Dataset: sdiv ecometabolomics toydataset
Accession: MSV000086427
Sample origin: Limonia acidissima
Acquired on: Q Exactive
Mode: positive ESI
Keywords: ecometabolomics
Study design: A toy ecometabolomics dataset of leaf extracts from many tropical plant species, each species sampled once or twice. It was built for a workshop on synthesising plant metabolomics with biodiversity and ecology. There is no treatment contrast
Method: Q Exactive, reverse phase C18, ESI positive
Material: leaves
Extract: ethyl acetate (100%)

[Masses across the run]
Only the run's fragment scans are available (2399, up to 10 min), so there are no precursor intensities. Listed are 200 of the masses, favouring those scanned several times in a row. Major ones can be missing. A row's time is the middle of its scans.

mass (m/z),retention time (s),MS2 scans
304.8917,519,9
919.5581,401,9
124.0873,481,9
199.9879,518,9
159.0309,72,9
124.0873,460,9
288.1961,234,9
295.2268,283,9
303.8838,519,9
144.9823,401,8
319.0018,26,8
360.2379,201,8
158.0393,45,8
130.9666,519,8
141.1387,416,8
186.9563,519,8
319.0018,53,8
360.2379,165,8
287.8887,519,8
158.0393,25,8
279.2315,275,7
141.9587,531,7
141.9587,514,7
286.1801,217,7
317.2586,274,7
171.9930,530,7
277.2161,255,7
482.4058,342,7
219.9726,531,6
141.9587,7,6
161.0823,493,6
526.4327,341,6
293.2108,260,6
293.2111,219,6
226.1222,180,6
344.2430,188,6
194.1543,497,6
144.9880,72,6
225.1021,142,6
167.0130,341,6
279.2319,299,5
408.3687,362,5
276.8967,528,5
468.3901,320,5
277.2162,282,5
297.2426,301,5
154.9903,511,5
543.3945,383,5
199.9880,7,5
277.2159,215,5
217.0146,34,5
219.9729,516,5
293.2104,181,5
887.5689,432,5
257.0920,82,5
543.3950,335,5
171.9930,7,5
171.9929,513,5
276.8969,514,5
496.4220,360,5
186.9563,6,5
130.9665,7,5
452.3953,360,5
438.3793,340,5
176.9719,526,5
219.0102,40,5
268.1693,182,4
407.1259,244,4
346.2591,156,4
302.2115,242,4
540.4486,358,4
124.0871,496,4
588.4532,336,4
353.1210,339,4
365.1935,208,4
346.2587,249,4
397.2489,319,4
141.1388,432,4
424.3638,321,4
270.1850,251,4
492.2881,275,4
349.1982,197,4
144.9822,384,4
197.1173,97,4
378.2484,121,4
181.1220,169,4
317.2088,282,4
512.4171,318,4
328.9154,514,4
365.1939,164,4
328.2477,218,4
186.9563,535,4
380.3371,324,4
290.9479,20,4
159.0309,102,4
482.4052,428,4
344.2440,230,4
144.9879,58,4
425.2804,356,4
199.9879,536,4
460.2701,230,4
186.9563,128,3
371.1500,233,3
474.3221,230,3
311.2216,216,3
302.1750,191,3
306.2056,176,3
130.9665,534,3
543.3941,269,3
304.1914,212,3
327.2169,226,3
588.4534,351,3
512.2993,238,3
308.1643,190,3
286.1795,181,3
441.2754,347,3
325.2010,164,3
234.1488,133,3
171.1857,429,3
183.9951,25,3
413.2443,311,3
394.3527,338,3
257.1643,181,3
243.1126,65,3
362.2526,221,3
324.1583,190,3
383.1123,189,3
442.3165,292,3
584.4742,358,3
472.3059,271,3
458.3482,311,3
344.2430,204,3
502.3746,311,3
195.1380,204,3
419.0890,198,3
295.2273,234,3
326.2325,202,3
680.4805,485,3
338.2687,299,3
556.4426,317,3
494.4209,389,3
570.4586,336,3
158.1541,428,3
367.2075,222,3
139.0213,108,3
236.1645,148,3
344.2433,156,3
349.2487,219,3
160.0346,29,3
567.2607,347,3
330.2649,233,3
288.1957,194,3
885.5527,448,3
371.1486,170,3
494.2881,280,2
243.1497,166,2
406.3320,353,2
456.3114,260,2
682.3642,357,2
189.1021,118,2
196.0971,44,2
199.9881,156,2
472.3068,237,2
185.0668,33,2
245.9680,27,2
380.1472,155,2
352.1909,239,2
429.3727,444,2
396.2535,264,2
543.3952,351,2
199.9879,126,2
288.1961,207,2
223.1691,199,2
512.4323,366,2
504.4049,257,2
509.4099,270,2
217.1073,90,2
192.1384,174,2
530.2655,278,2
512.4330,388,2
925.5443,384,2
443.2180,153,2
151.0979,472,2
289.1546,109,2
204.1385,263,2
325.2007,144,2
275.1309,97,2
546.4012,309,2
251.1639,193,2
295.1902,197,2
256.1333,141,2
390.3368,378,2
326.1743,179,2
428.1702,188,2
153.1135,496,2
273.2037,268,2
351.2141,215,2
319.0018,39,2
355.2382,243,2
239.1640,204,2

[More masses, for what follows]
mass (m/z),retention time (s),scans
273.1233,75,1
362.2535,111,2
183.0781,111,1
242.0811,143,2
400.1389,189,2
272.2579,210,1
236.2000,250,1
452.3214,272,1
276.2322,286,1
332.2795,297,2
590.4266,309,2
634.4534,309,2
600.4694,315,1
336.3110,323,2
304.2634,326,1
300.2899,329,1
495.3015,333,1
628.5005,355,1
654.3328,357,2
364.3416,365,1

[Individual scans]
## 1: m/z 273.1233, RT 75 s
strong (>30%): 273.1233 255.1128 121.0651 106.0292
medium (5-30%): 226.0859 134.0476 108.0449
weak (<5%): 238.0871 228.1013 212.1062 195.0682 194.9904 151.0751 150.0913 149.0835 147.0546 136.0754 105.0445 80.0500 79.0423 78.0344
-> [M+H]+ of C15H16N2O3; best candidate, uncertain: COc1ccc(C(O)CNC(=O)c2cccnc2)cc1.
Ranked candidates for C15H16N2O3 [M+H]+:
COc1ccc(C(O)CNC(=O)c2cccnc2)cc1 (0.52)
not listed (0.48)
Assigned peaks:
m/z 78.0344 C5H4N+
m/z 106.0292 C6H4NO+
m/z 108.0449 C6H6NO+
m/z 121.0651 C8H9O+
m/z 226.0859 C14H12NO2+
m/z 255.1128 C15H15N2O2+
m/z 273.1233 C15H17N2O3+ (precursor)

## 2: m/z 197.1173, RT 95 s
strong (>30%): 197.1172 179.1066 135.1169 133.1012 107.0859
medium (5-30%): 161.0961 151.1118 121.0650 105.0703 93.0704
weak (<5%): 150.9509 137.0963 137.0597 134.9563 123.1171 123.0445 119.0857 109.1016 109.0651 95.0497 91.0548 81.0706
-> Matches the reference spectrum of Loliolide. Formula C11H16O3, ion [M+H]+, structure CC1(C)CC(O)CC2(C)OC(=O)C=C12.
Assigned peaks:
m/z 81.0706 C6H9+
m/z 91.0548 C7H7+
m/z 93.0704 C7H9+
m/z 95.0497 C6H7O+
m/z 105.0703 C8H9+
m/z 107.0859 C8H11+
m/z 109.0651 C7H9O+
m/z 109.1016 C8H13+
m/z 119.0857 C9H11+
m/z 121.0650 C8H9O+
m/z 123.0445 C7H7O2+
m/z 123.1171 C9H15+
m/z 133.1012 C10H13+
m/z 135.1169 C10H15+
m/z 137.0597 C8H9O2+
m/z 137.0963 C9H13O+
m/z 151.1118 C10H15O+
m/z 161.0961 C11H13O+
m/z 179.1066 C11H15O2+
m/z 197.1172 C11H17O3+ (precursor)

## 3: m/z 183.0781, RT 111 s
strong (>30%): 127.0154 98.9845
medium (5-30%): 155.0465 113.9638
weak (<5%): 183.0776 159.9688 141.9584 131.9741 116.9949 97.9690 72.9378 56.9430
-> [M+H]+ of C6H15O4P: Triethyl phosphate, CCOP(=O)(OCC)OCC.
Ranked candidates for C6H15O4P [M+H]+:
Triethyl phosphate, CCOP(=O)(OCC)OCC (0.97)
not listed (0.03)
Assigned peaks:
m/z 98.9845 H4O4P+
m/z 127.0154 C2H8O4P+
m/z 155.0465 C4H12O4P+
m/z 183.0776 C6H16O4P+ (precursor)

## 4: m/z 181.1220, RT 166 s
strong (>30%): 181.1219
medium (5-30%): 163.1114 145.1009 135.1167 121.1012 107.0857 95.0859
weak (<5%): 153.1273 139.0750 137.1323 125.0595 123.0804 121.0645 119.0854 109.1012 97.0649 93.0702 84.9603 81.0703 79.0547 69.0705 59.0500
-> Dihydroactinidiolide, C11H16O2, [M+H]+, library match (level 2). SMILES CC1(C)CCCC2(C)OC(=O)C=C12.
Assigned peaks:
m/z 59.0500 C3H7O+
m/z 69.0705 C5H9+
m/z 79.0547 C6H7+
m/z 81.0703 C6H9+
m/z 93.0702 C7H9+
m/z 95.0859 C7H11+
m/z 97.0649 C6H9O+
m/z 107.0857 C8H11+
m/z 109.1012 C8H13+
m/z 119.0854 C9H11+
m/z 121.0645 C8H9O+
m/z 121.1012 C9H13+
m/z 123.0804 C8H11O+
m/z 125.0595 C7H9O2+
m/z 135.1167 C10H15+
m/z 137.1323 C10H17+
m/z 139.0750 C8H11O2+
m/z 145.1009 C11H13+
m/z 153.1273 C10H17O+
m/z 163.1114 C11H15O+
m/z 181.1219 C11H17O2+ (precursor)

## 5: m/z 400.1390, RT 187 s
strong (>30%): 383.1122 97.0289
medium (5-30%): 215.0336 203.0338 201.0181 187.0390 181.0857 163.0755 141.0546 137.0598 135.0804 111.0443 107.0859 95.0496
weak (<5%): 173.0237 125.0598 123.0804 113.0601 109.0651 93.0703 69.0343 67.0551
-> [M+NH4]+ of C21H18O7; a weak lead is CC1=CC(CC2(C)OC2COc2c3ccoc3cc3oc(=O)ccc23)OC1=O or something close to it. Likely class: Coumarins and derivatives.
Ranked candidates for C21H18O7 [M+NH4]+:
CC1=CC(CC2(C)OC2COc2c3ccoc3cc3oc(=O)ccc23)OC1=O (0.13)
CC1=CC(CC2(C)OC2COc2c3occc3cc3ccc(=O)oc23)OC1=O (0.10)
not listed (0.77)
Assigned peaks:
m/z 69.0343 C4H5O+
m/z 95.0496 C6H7O+
m/z 97.0289 C5H5O2+
m/z 107.0859 C8H11+
m/z 109.0651 C7H9O+
m/z 111.0443 C6H7O2+
m/z 113.0601 C6H9O2+
m/z 125.0598 C7H9O2+
m/z 135.0804 C9H11O+
m/z 137.0598 C8H9O2+
m/z 141.0546 C7H9O3+
m/z 163.0755 C10H11O2+
m/z 181.0857 C10H13O3+
m/z 187.0390 C11H7O3+
m/z 203.0338 C11H7O4+
m/z 215.0336 C12H7O4+
m/z 383.1122 C21H19O7+

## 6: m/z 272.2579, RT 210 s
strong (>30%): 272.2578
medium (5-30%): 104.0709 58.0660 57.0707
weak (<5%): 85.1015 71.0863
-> Likely 2-(Dodecyldimethylammonio)acetate, CCCCCCCCCCCC[N+](C)(C)CC(=O)[O-] or a close isomer (C16H33NO2, [M+H]+).
Assigned peaks:
m/z 57.0707 C4H9+
m/z 58.0660 C3H8N+
m/z 71.0863 C5H11+
m/z 85.1015 C6H13+
m/z 104.0709 C4H10NO2+
m/z 272.2578 C16H34NO2+ (precursor)

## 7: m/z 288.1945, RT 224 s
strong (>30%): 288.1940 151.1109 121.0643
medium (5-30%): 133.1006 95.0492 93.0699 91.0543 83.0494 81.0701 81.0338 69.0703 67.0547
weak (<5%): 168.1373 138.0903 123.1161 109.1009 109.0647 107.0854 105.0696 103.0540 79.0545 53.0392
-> C18H25NO2, seen as [M+H]+. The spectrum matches N-[2-(4-hydroxyphenyl)ethyl]deca-2,4-dienamide, CCCCCC=CC=CC(=O)NCCc1ccc(O)cc1 (MSI level 2).
Assigned peaks:
m/z 53.0392 C4H5+
m/z 67.0547 C5H7+
m/z 69.0703 C5H9+
m/z 79.0545 C6H7+
m/z 81.0338 C5H5O+
m/z 81.0701 C6H9+
m/z 83.0494 C5H7O+
m/z 91.0543 C7H7+ benzyl/tropylium
m/z 93.0699 C7H9+
m/z 95.0492 C6H7O+ (piece *c1ccc(O)cc1)
m/z 103.0540 C8H7+
m/z 105.0696 C8H9+
m/z 107.0854 C8H11+
m/z 109.0647 C7H9O+ (piece *Cc1ccc(O)cc1)
m/z 109.1009 C8H13+
m/z 121.0643 C8H9O+ (piece *CCc1ccc(O)cc1)
m/z 133.1006 C10H13+
m/z 288.1940 C18H26NO2+ (precursor)

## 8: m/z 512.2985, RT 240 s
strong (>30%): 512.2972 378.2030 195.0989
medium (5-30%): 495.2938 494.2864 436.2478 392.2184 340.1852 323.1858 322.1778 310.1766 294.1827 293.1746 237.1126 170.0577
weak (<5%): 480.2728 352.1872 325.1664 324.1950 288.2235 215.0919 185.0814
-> Likely Borrelidin, CC1CC(C)CC(C)C(O)C(C#N)=CC=CCC(C2CCCC2C(=O)O)OC(=O)CC(O)C(C)C1 or a close isomer (C28H43NO6, [M+Na]+).
Ranked candidates for C28H43NO6 [M+Na]+:
Borrelidin, CC1CC(C)CC(C)C(O)C(C#N)=CC=CCC(C2CCCC2C(=O)O)OC(=O)CC(O)C(C)C1 (0.37)
not listed (0.63)
Assigned peaks:
m/z 170.0577 C9H9NNaO+
m/z 195.0989 C9H16NaO3+
m/z 237.1126 C13H17O4+
m/z 294.1827 C18H25NNaO+
m/z 310.1766 C18H25NNaO2+
m/z 322.1778 C19H25NNaO2+
m/z 323.1858 C18H27O5+
m/z 352.1872 C20H27NNaO3+
m/z 378.2030 C22H29NNaO3+
m/z 494.2864 C28H41NNaO5+
m/z 495.2938 C28H42NNaO5+•
m/z 512.2972 C28H43NNaO6+ (precursor)

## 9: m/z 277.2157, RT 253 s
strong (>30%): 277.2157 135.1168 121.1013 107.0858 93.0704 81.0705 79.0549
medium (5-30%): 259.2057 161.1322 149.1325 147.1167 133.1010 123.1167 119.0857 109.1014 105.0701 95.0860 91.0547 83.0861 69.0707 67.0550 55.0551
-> [M+H-H2O]+ of FA 18:3;O, C18H30O3; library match, given at the level the spectrum supports.
Assigned peaks:
m/z 55.0551 C4H7+
m/z 67.0550 C5H7+
m/z 69.0707 C5H9+
m/z 79.0549 C6H7+
m/z 81.0705 C6H9+
m/z 83.0861 C6H11+
m/z 91.0547 C7H7+
m/z 93.0704 C7H9+
m/z 95.0860 C7H11+
m/z 105.0701 C8H9+
m/z 107.0858 C8H11+
m/z 109.1014 C8H13+
m/z 119.0857 C9H11+
m/z 121.1013 C9H13+
m/z 123.1167 C9H15+
m/z 133.1010 C10H13+
m/z 135.1168 C10H15+
m/z 147.1167 C11H15+
m/z 149.1325 C11H17+
m/z 161.1322 C12H17+
m/z 259.2057 C18H27O+
m/z 277.2157 C18H29O2+ (precursor)

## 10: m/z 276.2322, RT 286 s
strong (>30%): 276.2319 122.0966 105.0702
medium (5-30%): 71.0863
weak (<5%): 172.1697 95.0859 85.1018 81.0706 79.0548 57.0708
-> Putatively phenylethylamide 275 (C18H29NO, [M+H]+): CCCCCCCCCC(=O)NCCc1ccccc1 Regioisomers cannot be ruled out by MS2.
Assigned peaks:
m/z 57.0708 C4H9+ (piece *CCCC)
m/z 71.0863 C5H11+ (piece *CCCCC)
m/z 81.0706 C6H9+
m/z 85.1018 C6H13+
m/z 95.0859 C7H11+
m/z 105.0702 C8H9+
m/z 122.0966 C8H12N+ (piece *NCCc1ccccc1)
m/z 172.1697 C10H22NO+
m/z 276.2319 C18H30NO+ (precursor)

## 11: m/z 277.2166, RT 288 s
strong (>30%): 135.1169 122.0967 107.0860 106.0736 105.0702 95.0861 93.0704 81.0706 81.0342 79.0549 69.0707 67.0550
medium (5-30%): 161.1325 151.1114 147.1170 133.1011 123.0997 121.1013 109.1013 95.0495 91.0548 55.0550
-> Level 3: C18H28O2 | [M+H]+ | FA 18:4 or isomer.
Assigned peaks:
m/z 55.0550 C4H7+
m/z 67.0550 C5H7+
m/z 69.0707 C5H9+
m/z 79.0549 C6H7+
m/z 81.0342 C5H5O+
m/z 81.0706 C6H9+
m/z 91.0548 C7H7+
m/z 93.0704 C7H9+
m/z 95.0495 C6H7O+
m/z 95.0861 C7H11+
m/z 105.0702 C8H9+
m/z 107.0860 C8H11+
m/z 109.1013 C8H13+
m/z 121.1013 C9H13+
m/z 133.1011 C10H13+
m/z 135.1169 C10H15+
m/z 147.1170 C11H15+
m/z 151.1114 C10H15O+
m/z 161.1325 C12H17+

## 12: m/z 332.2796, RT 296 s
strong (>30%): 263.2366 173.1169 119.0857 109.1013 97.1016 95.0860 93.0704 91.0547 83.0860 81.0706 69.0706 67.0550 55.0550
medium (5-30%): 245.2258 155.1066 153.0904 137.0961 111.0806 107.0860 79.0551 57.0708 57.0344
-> A weak lead: FA 18:1;O2, C18H34O4, [M+NH4]+.
Assigned peaks:
m/z 55.0550 C4H7+
m/z 57.0344 C3H5O+
m/z 57.0708 C4H9+
m/z 67.0550 C5H7+
m/z 69.0706 C5H9+
m/z 79.0551 C6H7+
m/z 81.0706 C6H9+
m/z 83.0860 C6H11+
m/z 91.0547 C7H7+
m/z 93.0704 C7H9+
m/z 95.0860 C7H11+
m/z 97.1016 C7H13+
m/z 107.0860 C8H11+
m/z 109.1013 C8H13+
m/z 111.0806 C7H11O+
m/z 119.0857 C9H11+
m/z 137.0961 C9H13O+
m/z 153.0904 C9H13O2+
m/z 155.1066 C9H15O2+
m/z 173.1169 C9H17O3+

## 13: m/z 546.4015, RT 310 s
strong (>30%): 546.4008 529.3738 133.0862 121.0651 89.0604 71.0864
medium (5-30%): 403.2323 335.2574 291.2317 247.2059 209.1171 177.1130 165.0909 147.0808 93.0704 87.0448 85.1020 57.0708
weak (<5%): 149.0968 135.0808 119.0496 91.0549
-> [M+NH4]+ of C29H52O8; best candidate, uncertain: CCCCCCCCCc1ccc(OCCOCCOCCOCCOCCOCCOCCO)cc1. Likely class: Phenol ethers.
Ranked candidates for C29H52O8 [M+NH4]+:
CCCCCCCCCc1ccc(OCCOCCOCCOCCOCCOCCOCCO)cc1 (0.56)
CCCCCCC(C)(C)c1ccc(OCCOCCOCCOCCOCCOCCOCCO)cc1 (0.09)
CCC(C)CCC(CC)c1ccc(OCCOCCOCCOCCOCCOCCOCCO)cc1 (0.04)
not listed (0.31)
Assigned peaks:
m/z 57.0708 C4H9+
m/z 71.0864 C5H11+
m/z 85.1020 C6H13+
m/z 87.0448 C4H7O2+
m/z 91.0549 C7H7+
m/z 93.0704 C7H9+
m/z 121.0651 C8H9O+
m/z 135.0808 C9H11O+
m/z 147.0808 C10H11O+
m/z 149.0968 C10H13O+
m/z 165.0909 C10H13O2+
m/z 209.1171 C12H17O3+
m/z 247.2059 C17H27O+
m/z 291.2317 C19H31O2+
m/z 403.2323 C20H35O8+
m/z 529.3738 C29H53O8+
m/z 546.4008 C29H56NO8+ (precursor)

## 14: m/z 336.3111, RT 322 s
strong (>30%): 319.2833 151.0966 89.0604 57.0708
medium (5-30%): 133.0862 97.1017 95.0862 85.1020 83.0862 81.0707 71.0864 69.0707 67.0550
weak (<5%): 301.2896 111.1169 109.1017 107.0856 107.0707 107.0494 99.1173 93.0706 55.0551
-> Likely Triethylene Glycol Monododecyl Ether, CCCCCCCCCCCCOCCOCCOCCO or a close isomer (C18H38O4, [M+NH4]+).
Assigned peaks:
m/z 57.0708 C4H9+
m/z 67.0550 C5H7+
m/z 69.0707 C5H9+
m/z 71.0864 C5H11+
m/z 81.0707 C6H9+
m/z 83.0862 C6H11+
m/z 85.1020 C6H13+
m/z 95.0862 C7H11+
m/z 97.1017 C7H13+
m/z 107.0707 C4H11O3+
m/z 109.1017 C8H13+
m/z 151.0966 C6H15O4+
m/z 319.2833 C18H39O4+

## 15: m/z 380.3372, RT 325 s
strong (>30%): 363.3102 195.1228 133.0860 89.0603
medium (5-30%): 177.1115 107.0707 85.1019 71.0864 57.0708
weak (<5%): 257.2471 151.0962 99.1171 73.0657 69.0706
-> Likely 3,6,9,12-Tetraoxatetracosan-1-ol, CCCCCCCCCCCCOCCOCCOCCOCCO or a close isomer (C20H42O5, [M+NH4]+). Likely class: Organooxygen compounds.
Assigned peaks:
m/z 57.0708 C4H9+
m/z 71.0864 C5H11+
m/z 85.1019 C6H13+
m/z 107.0707 C4H11O3+
m/z 151.0962 C6H15O4+
m/z 195.1228 C8H19O5+
m/z 363.3102 C20H43O5+

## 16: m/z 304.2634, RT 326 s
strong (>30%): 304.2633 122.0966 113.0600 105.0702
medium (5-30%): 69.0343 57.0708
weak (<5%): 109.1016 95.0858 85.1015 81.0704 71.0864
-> Likely Phenylethylamide 303.3, CCCCCCCCCCCC(=O)NCCc1ccccc1 or a close isomer (C20H33NO, [M+H]+).
Assigned peaks:
m/z 57.0708 C4H9+
m/z 69.0343 C4H5O+
m/z 71.0864 C5H11+
m/z 105.0702 C8H9+
m/z 122.0966 C8H12N+
m/z 304.2633 C20H34NO+ (precursor)

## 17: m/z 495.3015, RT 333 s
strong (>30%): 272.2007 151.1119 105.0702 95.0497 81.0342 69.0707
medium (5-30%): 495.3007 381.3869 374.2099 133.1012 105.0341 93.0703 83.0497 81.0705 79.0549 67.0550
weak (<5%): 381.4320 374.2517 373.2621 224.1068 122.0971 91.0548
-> [M+H]+ of C30H42N2O2S, probably Neothiobinupharidine, CC1CCC(c2ccoc2)N2CC3(CCC12)CSC1(CCC2C(C)CCC(c4ccoc4)N2C1)C3.
Assigned peaks:
m/z 67.0550 C5H7+
m/z 69.0707 C5H9+
m/z 79.0549 C6H7+
m/z 81.0342 C5H5O+
m/z 81.0705 C6H9+
m/z 83.0497 C5H7O+
m/z 91.0548 C7H7+
m/z 93.0703 C7H9+
m/z 95.0497 C6H7O+
m/z 105.0341 C7H5O+
m/z 105.0702 C8H9+
m/z 133.1012 C10H13+
m/z 151.1119 C10H15O+
m/z 272.2007 C18H26NO+
m/z 374.2099 C25H28NO2+
m/z 374.2517 C23H36NOS+
m/z 495.3007 C30H43N2O2S+ (precursor)

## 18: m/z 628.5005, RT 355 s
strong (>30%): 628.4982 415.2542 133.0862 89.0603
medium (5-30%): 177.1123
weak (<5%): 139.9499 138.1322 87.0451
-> [M+NH4]+ of C32H66O10; a weak lead is CCCCCCCCCCCCCCOCCOCCOCCOCCOCCOCCOCCOCCOCCO or something close to it.
Assigned peaks:
m/z 87.0451 C4H7O2+
m/z 89.0603 C4H9O2+
m/z 133.0862 C6H13O3+
m/z 177.1123 C8H17O4+
m/z 415.2542 C18H39O10+
m/z 628.4982 C32H70NO10+ (precursor)

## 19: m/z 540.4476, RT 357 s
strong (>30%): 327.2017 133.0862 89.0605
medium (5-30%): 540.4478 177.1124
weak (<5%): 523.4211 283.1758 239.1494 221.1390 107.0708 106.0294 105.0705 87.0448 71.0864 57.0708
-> [M+NH4]+ of C28H58O8; a weak lead is CCCCCCCCCCCCCCOCCOCCOCCOCCOCCOCCOCCO or something close to it.
Assigned peaks:
m/z 327.2017 C14H31O8+
m/z 523.4211 C28H59O8+
m/z 540.4478 C28H62NO8+ (precursor)

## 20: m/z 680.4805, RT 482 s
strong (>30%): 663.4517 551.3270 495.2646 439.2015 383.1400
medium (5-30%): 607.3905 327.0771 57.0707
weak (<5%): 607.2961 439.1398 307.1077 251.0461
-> [M+NH4]+ of C42H63O4P, probably Tris(2,4-di-tert-butylphenyl)phosphate, CC(C)(C)c1ccc(OP(=O)(Oc2ccc(C(C)(C)C)cc2C(C)(C)C)Oc2ccc(C(C)(C)C)cc2C(C)(C)C)c(C(C)(C)C)c1.
Ranked candidates for C42H63O4P [M+NH4]+:
Tris(2,4-di-tert-butylphenyl)phosphate, CC(C)(C)c1ccc(OP(=O)(Oc2ccc(C(C)(C)C)cc2C(C)(C)C)Oc2ccc(C(C)(C)C)cc2C(C)(C)C)c(C(C)(C)C)c1 (0.84)
not listed (0.16)
Assigned peaks:
m/z 57.0707 C4H9+ (piece *C(C)(C)C)
m/z 327.0771 C18H16O4P+
m/z 383.1400 C22H24O4P+
m/z 439.2015 C26H32O4P+
m/z 495.2646 C30H40O4P+
m/z 551.3270 C34H48O4P+
m/z 607.3905 C38H56O4P+
m/z 663.4517 C42H64O4P+

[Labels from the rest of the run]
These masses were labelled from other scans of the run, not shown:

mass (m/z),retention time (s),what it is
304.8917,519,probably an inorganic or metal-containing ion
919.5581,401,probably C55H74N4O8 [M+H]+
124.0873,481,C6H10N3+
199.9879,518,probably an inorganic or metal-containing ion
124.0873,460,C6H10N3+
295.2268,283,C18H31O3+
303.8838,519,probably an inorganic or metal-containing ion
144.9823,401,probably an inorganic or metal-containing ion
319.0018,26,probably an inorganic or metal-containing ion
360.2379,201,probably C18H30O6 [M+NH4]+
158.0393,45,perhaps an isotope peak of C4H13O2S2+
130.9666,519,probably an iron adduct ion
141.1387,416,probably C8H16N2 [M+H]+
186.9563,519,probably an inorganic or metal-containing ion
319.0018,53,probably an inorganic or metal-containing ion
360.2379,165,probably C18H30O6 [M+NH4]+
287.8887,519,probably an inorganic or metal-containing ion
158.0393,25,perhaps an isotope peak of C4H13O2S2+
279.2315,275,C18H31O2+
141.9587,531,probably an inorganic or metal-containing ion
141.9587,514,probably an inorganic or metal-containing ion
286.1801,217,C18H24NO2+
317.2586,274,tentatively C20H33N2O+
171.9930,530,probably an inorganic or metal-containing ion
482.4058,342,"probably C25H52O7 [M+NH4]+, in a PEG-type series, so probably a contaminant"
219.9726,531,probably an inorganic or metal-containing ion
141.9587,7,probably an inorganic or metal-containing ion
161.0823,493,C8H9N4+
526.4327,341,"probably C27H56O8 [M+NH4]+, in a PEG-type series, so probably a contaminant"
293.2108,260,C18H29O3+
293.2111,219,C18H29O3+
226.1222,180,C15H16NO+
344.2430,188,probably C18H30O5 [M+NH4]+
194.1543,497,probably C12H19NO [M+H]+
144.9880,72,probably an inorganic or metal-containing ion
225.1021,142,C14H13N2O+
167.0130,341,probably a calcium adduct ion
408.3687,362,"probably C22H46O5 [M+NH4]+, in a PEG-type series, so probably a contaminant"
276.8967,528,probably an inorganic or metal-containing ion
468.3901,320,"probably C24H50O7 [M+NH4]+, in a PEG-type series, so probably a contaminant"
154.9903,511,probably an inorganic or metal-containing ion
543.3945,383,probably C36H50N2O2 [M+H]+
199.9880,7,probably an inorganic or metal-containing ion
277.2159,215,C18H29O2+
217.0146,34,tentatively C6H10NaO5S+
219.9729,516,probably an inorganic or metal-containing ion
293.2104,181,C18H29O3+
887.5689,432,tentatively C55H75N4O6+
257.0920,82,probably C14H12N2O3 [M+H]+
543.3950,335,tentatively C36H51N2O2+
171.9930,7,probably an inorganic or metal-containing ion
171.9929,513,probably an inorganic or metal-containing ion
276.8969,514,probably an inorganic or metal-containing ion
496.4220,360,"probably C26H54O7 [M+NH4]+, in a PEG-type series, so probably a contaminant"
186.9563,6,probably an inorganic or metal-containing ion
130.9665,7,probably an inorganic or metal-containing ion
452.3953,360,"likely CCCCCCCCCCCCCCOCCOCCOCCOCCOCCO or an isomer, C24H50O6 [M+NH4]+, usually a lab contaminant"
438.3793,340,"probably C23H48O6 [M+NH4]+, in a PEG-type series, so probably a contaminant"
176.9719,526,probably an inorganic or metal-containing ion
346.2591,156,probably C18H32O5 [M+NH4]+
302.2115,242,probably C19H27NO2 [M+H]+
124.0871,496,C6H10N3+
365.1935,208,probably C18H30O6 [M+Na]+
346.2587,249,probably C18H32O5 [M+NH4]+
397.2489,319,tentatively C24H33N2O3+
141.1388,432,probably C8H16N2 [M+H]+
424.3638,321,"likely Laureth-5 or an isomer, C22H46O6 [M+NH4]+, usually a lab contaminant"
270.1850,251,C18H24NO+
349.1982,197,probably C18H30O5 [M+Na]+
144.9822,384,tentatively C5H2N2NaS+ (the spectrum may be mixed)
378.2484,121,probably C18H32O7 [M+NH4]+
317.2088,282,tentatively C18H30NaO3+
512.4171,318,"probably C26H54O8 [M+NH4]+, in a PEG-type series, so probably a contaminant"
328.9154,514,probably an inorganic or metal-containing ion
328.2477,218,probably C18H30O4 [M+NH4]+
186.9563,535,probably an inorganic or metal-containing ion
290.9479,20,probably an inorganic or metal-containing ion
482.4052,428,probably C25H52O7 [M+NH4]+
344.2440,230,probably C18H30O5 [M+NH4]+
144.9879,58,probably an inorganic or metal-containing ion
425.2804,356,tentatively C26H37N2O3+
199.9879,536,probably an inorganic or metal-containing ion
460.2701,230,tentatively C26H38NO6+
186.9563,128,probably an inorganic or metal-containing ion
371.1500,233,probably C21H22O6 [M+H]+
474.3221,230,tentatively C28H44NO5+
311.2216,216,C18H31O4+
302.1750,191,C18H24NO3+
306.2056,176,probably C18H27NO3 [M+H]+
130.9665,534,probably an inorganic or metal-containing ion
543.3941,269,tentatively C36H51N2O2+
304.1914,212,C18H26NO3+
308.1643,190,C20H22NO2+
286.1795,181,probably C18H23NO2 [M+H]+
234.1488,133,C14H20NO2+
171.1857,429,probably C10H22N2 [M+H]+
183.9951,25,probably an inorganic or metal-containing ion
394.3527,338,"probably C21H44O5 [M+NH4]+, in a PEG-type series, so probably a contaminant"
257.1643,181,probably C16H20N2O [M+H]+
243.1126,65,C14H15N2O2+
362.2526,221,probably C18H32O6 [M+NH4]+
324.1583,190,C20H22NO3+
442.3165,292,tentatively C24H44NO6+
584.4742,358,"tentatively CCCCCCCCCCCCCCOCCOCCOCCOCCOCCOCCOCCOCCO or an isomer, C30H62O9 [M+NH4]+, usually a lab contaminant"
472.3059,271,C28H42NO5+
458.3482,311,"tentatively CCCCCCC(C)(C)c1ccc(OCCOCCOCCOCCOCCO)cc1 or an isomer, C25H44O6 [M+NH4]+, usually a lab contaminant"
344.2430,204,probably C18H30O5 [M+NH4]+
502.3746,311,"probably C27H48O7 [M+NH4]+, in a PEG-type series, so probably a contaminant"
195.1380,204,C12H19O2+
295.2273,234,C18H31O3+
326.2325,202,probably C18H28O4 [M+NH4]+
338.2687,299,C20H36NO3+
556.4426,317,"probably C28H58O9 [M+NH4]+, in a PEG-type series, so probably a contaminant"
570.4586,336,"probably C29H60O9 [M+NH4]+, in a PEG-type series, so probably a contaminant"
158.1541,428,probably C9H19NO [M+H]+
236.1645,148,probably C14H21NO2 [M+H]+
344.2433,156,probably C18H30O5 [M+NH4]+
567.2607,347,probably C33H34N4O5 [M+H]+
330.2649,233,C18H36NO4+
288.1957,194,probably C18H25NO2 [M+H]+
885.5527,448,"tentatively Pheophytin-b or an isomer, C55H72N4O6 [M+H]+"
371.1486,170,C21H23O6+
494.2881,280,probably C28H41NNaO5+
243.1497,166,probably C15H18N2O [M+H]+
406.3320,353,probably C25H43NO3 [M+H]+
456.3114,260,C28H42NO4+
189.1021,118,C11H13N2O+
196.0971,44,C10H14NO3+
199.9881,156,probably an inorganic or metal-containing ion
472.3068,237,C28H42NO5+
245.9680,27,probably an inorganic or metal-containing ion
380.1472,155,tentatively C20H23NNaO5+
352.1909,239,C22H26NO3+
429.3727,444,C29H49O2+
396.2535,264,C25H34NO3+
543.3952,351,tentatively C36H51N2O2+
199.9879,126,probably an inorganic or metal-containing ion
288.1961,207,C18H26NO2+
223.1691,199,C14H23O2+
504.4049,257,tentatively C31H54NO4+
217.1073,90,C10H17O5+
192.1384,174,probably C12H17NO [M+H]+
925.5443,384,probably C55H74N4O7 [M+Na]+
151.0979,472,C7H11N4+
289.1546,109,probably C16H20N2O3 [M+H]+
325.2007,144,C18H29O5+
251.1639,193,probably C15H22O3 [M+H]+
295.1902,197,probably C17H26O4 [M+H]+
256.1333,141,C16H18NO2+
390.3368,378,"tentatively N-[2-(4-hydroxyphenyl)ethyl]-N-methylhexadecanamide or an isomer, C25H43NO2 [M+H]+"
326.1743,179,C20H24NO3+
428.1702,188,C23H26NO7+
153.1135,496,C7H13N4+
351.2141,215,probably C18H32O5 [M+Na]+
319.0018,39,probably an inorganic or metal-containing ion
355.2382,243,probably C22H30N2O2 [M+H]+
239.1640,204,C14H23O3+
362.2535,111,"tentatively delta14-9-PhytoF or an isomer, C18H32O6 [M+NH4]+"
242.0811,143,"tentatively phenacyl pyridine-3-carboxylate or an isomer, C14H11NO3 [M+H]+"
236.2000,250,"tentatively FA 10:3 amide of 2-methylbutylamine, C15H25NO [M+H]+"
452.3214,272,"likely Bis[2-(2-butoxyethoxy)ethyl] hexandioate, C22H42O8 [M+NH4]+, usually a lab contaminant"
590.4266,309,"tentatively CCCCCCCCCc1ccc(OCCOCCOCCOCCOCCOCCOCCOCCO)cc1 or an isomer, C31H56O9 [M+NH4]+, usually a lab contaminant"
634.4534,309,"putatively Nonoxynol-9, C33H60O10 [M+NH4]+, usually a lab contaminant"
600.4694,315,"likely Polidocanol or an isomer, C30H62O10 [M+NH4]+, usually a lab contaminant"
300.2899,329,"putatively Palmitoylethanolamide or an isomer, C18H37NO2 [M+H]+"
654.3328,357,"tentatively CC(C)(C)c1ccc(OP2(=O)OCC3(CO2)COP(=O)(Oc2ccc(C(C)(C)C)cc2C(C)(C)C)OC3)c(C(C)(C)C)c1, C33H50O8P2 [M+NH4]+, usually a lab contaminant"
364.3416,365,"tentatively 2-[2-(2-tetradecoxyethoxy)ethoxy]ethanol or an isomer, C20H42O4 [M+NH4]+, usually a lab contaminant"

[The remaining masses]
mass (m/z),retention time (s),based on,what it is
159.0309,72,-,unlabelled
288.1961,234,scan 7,"putatively N-[2-(4-hydroxyphenyl)ethyl]deca-2,4-dienamide, C18H25NO2 [M+H]+"
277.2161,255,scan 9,"putatively FA 18:3;O, C18H30O3 [M+H-H2O]+"
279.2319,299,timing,probably [M+H-2H2O]+ of the molecule that gives 332.2795 (tentatively FA 18:1;O2)
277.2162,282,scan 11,"tentatively FA 18:4 or an isomer, C18H28O2 [M+H]+"
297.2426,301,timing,probably [M+H-H2O]+ of the molecule that gives 332.2795 (tentatively FA 18:1;O2)
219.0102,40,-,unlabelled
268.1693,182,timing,probably [M+H-H2O]+ of the molecule that gives 286.1795 (C18H23NO2)
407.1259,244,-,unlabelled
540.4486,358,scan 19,"tentatively CCCCCCCCCCCCCCOCCOCCOCCOCCOCCOCCOCCO or an isomer, C28H58O8 [M+NH4]+, usually a lab contaminant"
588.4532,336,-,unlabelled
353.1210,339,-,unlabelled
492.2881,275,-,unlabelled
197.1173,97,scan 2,"putatively Loliolide, C11H16O3 [M+H]+"
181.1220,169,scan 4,"putatively Dihydroactinidiolide, C11H16O2 [M+H]+"
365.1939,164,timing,probably [M+Na]+ of the molecule that gives 360.2379 (C18H30O6)
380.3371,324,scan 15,"likely 3,6,9,12-Tetraoxatetracosan-1-ol or an isomer, C20H42O5 [M+NH4]+, usually a lab contaminant"
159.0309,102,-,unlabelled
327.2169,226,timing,probably [M+H]+ of the molecule that gives 344.2440 (C18H30O5)
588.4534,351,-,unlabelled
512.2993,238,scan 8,"likely Borrelidin or an isomer, C28H43NO6 [M+Na]+"
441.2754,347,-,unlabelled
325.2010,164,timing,probably [M+H-H2O]+ of the molecule that gives 360.2379 (C18H30O6)
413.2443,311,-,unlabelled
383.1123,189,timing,probably [M+H]+ of the molecule that gives 400.1389 (C21H18O7)
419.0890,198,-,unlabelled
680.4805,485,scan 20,"likely Tris(2,4-di-tert-butylphenyl)phosphate, C42H63O4P [M+NH4]+, usually a lab contaminant"
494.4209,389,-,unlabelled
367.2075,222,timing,probably [M+Na]+ of the molecule that gives 362.2526 (C18H32O6)
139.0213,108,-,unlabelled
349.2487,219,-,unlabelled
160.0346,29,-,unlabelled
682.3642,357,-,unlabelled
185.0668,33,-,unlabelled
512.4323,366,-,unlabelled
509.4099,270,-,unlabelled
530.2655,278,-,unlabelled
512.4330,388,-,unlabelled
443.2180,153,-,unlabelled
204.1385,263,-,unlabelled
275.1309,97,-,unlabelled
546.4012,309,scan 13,"tentatively CCCCCCCCCc1ccc(OCCOCCOCCOCCOCCOCCOCCO)cc1, C29H52O8 [M+NH4]+, usually a lab contaminant"
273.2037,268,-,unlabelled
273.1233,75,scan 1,"tentatively COc1ccc(C(O)CNC(=O)c2cccnc2)cc1, C15H16N2O3 [M+H]+"
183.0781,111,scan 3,"Triethyl phosphate, C6H15O4P [M+H]+, usually a lab contaminant"
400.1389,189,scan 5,"tentatively CC1=CC(CC2(C)OC2COc2c3ccoc3cc3oc(=O)ccc23)OC1=O or an isomer, C21H18O7 [M+NH4]+"
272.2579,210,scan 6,"likely 2-(Dodecyldimethylammonio)acetate or an isomer, C16H33NO2 [M+H]+, usually a lab contaminant"
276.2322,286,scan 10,"putatively phenylethylamide 275, C18H29NO [M+H]+"
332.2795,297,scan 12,"tentatively FA 18:1;O2, C18H34O4 [M+NH4]+"
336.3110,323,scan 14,"likely Triethylene Glycol Monododecyl Ether or an isomer, C18H38O4 [M+NH4]+, usually a lab contaminant"
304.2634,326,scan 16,"likely Phenylethylamide 303.3 or an isomer, C20H33NO [M+H]+"
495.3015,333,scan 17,"likely Neothiobinupharidine, C30H42N2O2S [M+H]+"
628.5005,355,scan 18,"tentatively CCCCCCCCCCCCCCOCCOCCOCCOCCOCCOCCOCCOCCOCCO or an isomer, C32H66O10 [M+NH4]+, usually a lab contaminant"

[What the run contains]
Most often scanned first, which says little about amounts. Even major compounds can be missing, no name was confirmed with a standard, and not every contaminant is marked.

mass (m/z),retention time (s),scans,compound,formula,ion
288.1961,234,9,"putatively N-[2-(4-hydroxyphenyl)ethyl]deca-2,4-dienamide",C18H25NO2,[M+H]+
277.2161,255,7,putatively FA 18:3;O,C18H30O3,[M+H-H2O]+
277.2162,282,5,tentatively FA 18:4 or an isomer,C18H28O2,[M+H]+
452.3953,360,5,"likely CCCCCCCCCCCCCCOCCOCCOCCOCCOCCO or an isomer, usually a lab contaminant",C24H50O6,[M+NH4]+
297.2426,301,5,tentatively FA 18:1;O2,C18H34O4,probably [M+H-H2O]+
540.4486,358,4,"tentatively CCCCCCCCCCCCCCOCCOCCOCCOCCOCCOCCOCCO or an isomer, usually a lab contaminant",C28H58O8,[M+NH4]+
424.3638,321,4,"likely Laureth-5 or an isomer, usually a lab contaminant",C22H46O6,[M+NH4]+
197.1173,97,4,putatively Loliolide,C11H16O3,[M+H]+
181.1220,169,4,putatively Dihydroactinidiolide,C11H16O2,[M+H]+
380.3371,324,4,"likely 3,6,9,12-Tetraoxatetracosan-1-ol or an isomer, usually a lab contaminant",C20H42O5,[M+NH4]+
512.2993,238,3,likely Borrelidin or an isomer,C28H43NO6,[M+Na]+
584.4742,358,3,"tentatively CCCCCCCCCCCCCCOCCOCCOCCOCCOCCOCCOCCOCCO or an isomer, usually a lab contaminant",C30H62O9,[M+NH4]+
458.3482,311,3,"tentatively CCCCCCC(C)(C)c1ccc(OCCOCCOCCOCCOCCO)cc1 or an isomer, usually a lab contaminant",C25H44O6,[M+NH4]+
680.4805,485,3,"likely Tris(2,4-di-tert-butylphenyl)phosphate, usually a lab contaminant",C42H63O4P,[M+NH4]+
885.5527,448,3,tentatively Pheophytin-b or an isomer,C55H72N4O6,[M+H]+
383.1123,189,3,tentatively CC1=CC(CC2(C)OC2COc2c3ccoc3cc3oc(=O)ccc23)OC1=O or an isomer,C21H18O7,probably [M+H]+
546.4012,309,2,"tentatively CCCCCCCCCc1ccc(OCCOCCOCCOCCOCCOCCOCCO)cc1, usually a lab contaminant",C29H52O8,[M+NH4]+
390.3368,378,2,tentatively N-[2-(4-hydroxyphenyl)ethyl]-N-methylhexadecanamide or an isomer,C25H43NO2,[M+H]+
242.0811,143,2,tentatively phenacyl pyridine-3-carboxylate or an isomer,C14H11NO3,[M+H]+
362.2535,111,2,tentatively delta14-9-PhytoF or an isomer,C18H32O6,[M+NH4]+
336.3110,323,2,"likely Triethylene Glycol Monododecyl Ether or an isomer, usually a lab contaminant",C18H38O4,[M+NH4]+
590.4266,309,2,"tentatively CCCCCCCCCc1ccc(OCCOCCOCCOCCOCCOCCOCCOCCO)cc1 or an isomer, usually a lab contaminant",C31H56O9,[M+NH4]+
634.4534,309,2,"putatively Nonoxynol-9, usually a lab contaminant",C33H60O10,[M+NH4]+
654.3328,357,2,"tentatively CC(C)(C)c1ccc(OP2(=O)OCC3(CO2)COP(=O)(Oc2ccc(C(C)(C)C)cc2C(C)(C)C)OC3)c(C(C)(C)C)c1, usually a lab contaminant",C33H50O8P2,[M+NH4]+
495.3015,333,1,likely Neothiobinupharidine,C30H42N2O2S,[M+H]+
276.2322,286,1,putatively phenylethylamide 275,C18H29NO,[M+H]+
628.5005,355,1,"tentatively CCCCCCCCCCCCCCOCCOCCOCCOCCOCCOCCOCCOCCOCCO or an isomer, usually a lab contaminant",C32H66O10,[M+NH4]+
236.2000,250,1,tentatively FA 10:3 amide of 2-methylbutylamine,C15H25NO,[M+H]+
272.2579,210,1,"likely 2-(Dodecyldimethylammonio)acetate or an isomer, usually a lab contaminant",C16H33NO2,[M+H]+
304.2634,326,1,likely Phenylethylamide 303.3 or an isomer,C20H33NO,[M+H]+
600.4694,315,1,"likely Polidocanol or an isomer, usually a lab contaminant",C30H62O10,[M+NH4]+
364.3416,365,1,"tentatively 2-[2-(2-tetradecoxyethoxy)ethoxy]ethanol or an isomer, usually a lab contaminant",C20H42O4,[M+NH4]+
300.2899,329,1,putatively Palmitoylethanolamide or an isomer,C18H37NO2,[M+H]+
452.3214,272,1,"likely Bis[2-(2-butoxyethoxy)ethyl] hexandioate, usually a lab contaminant",C22H42O8,[M+NH4]+
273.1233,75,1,tentatively COc1ccc(C(O)CNC(=O)c2cccnc2)cc1,C15H16N2O3,[M+H]+
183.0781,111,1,"Triethyl phosphate, usually a lab contaminant",C6H15O4P,[M+H]+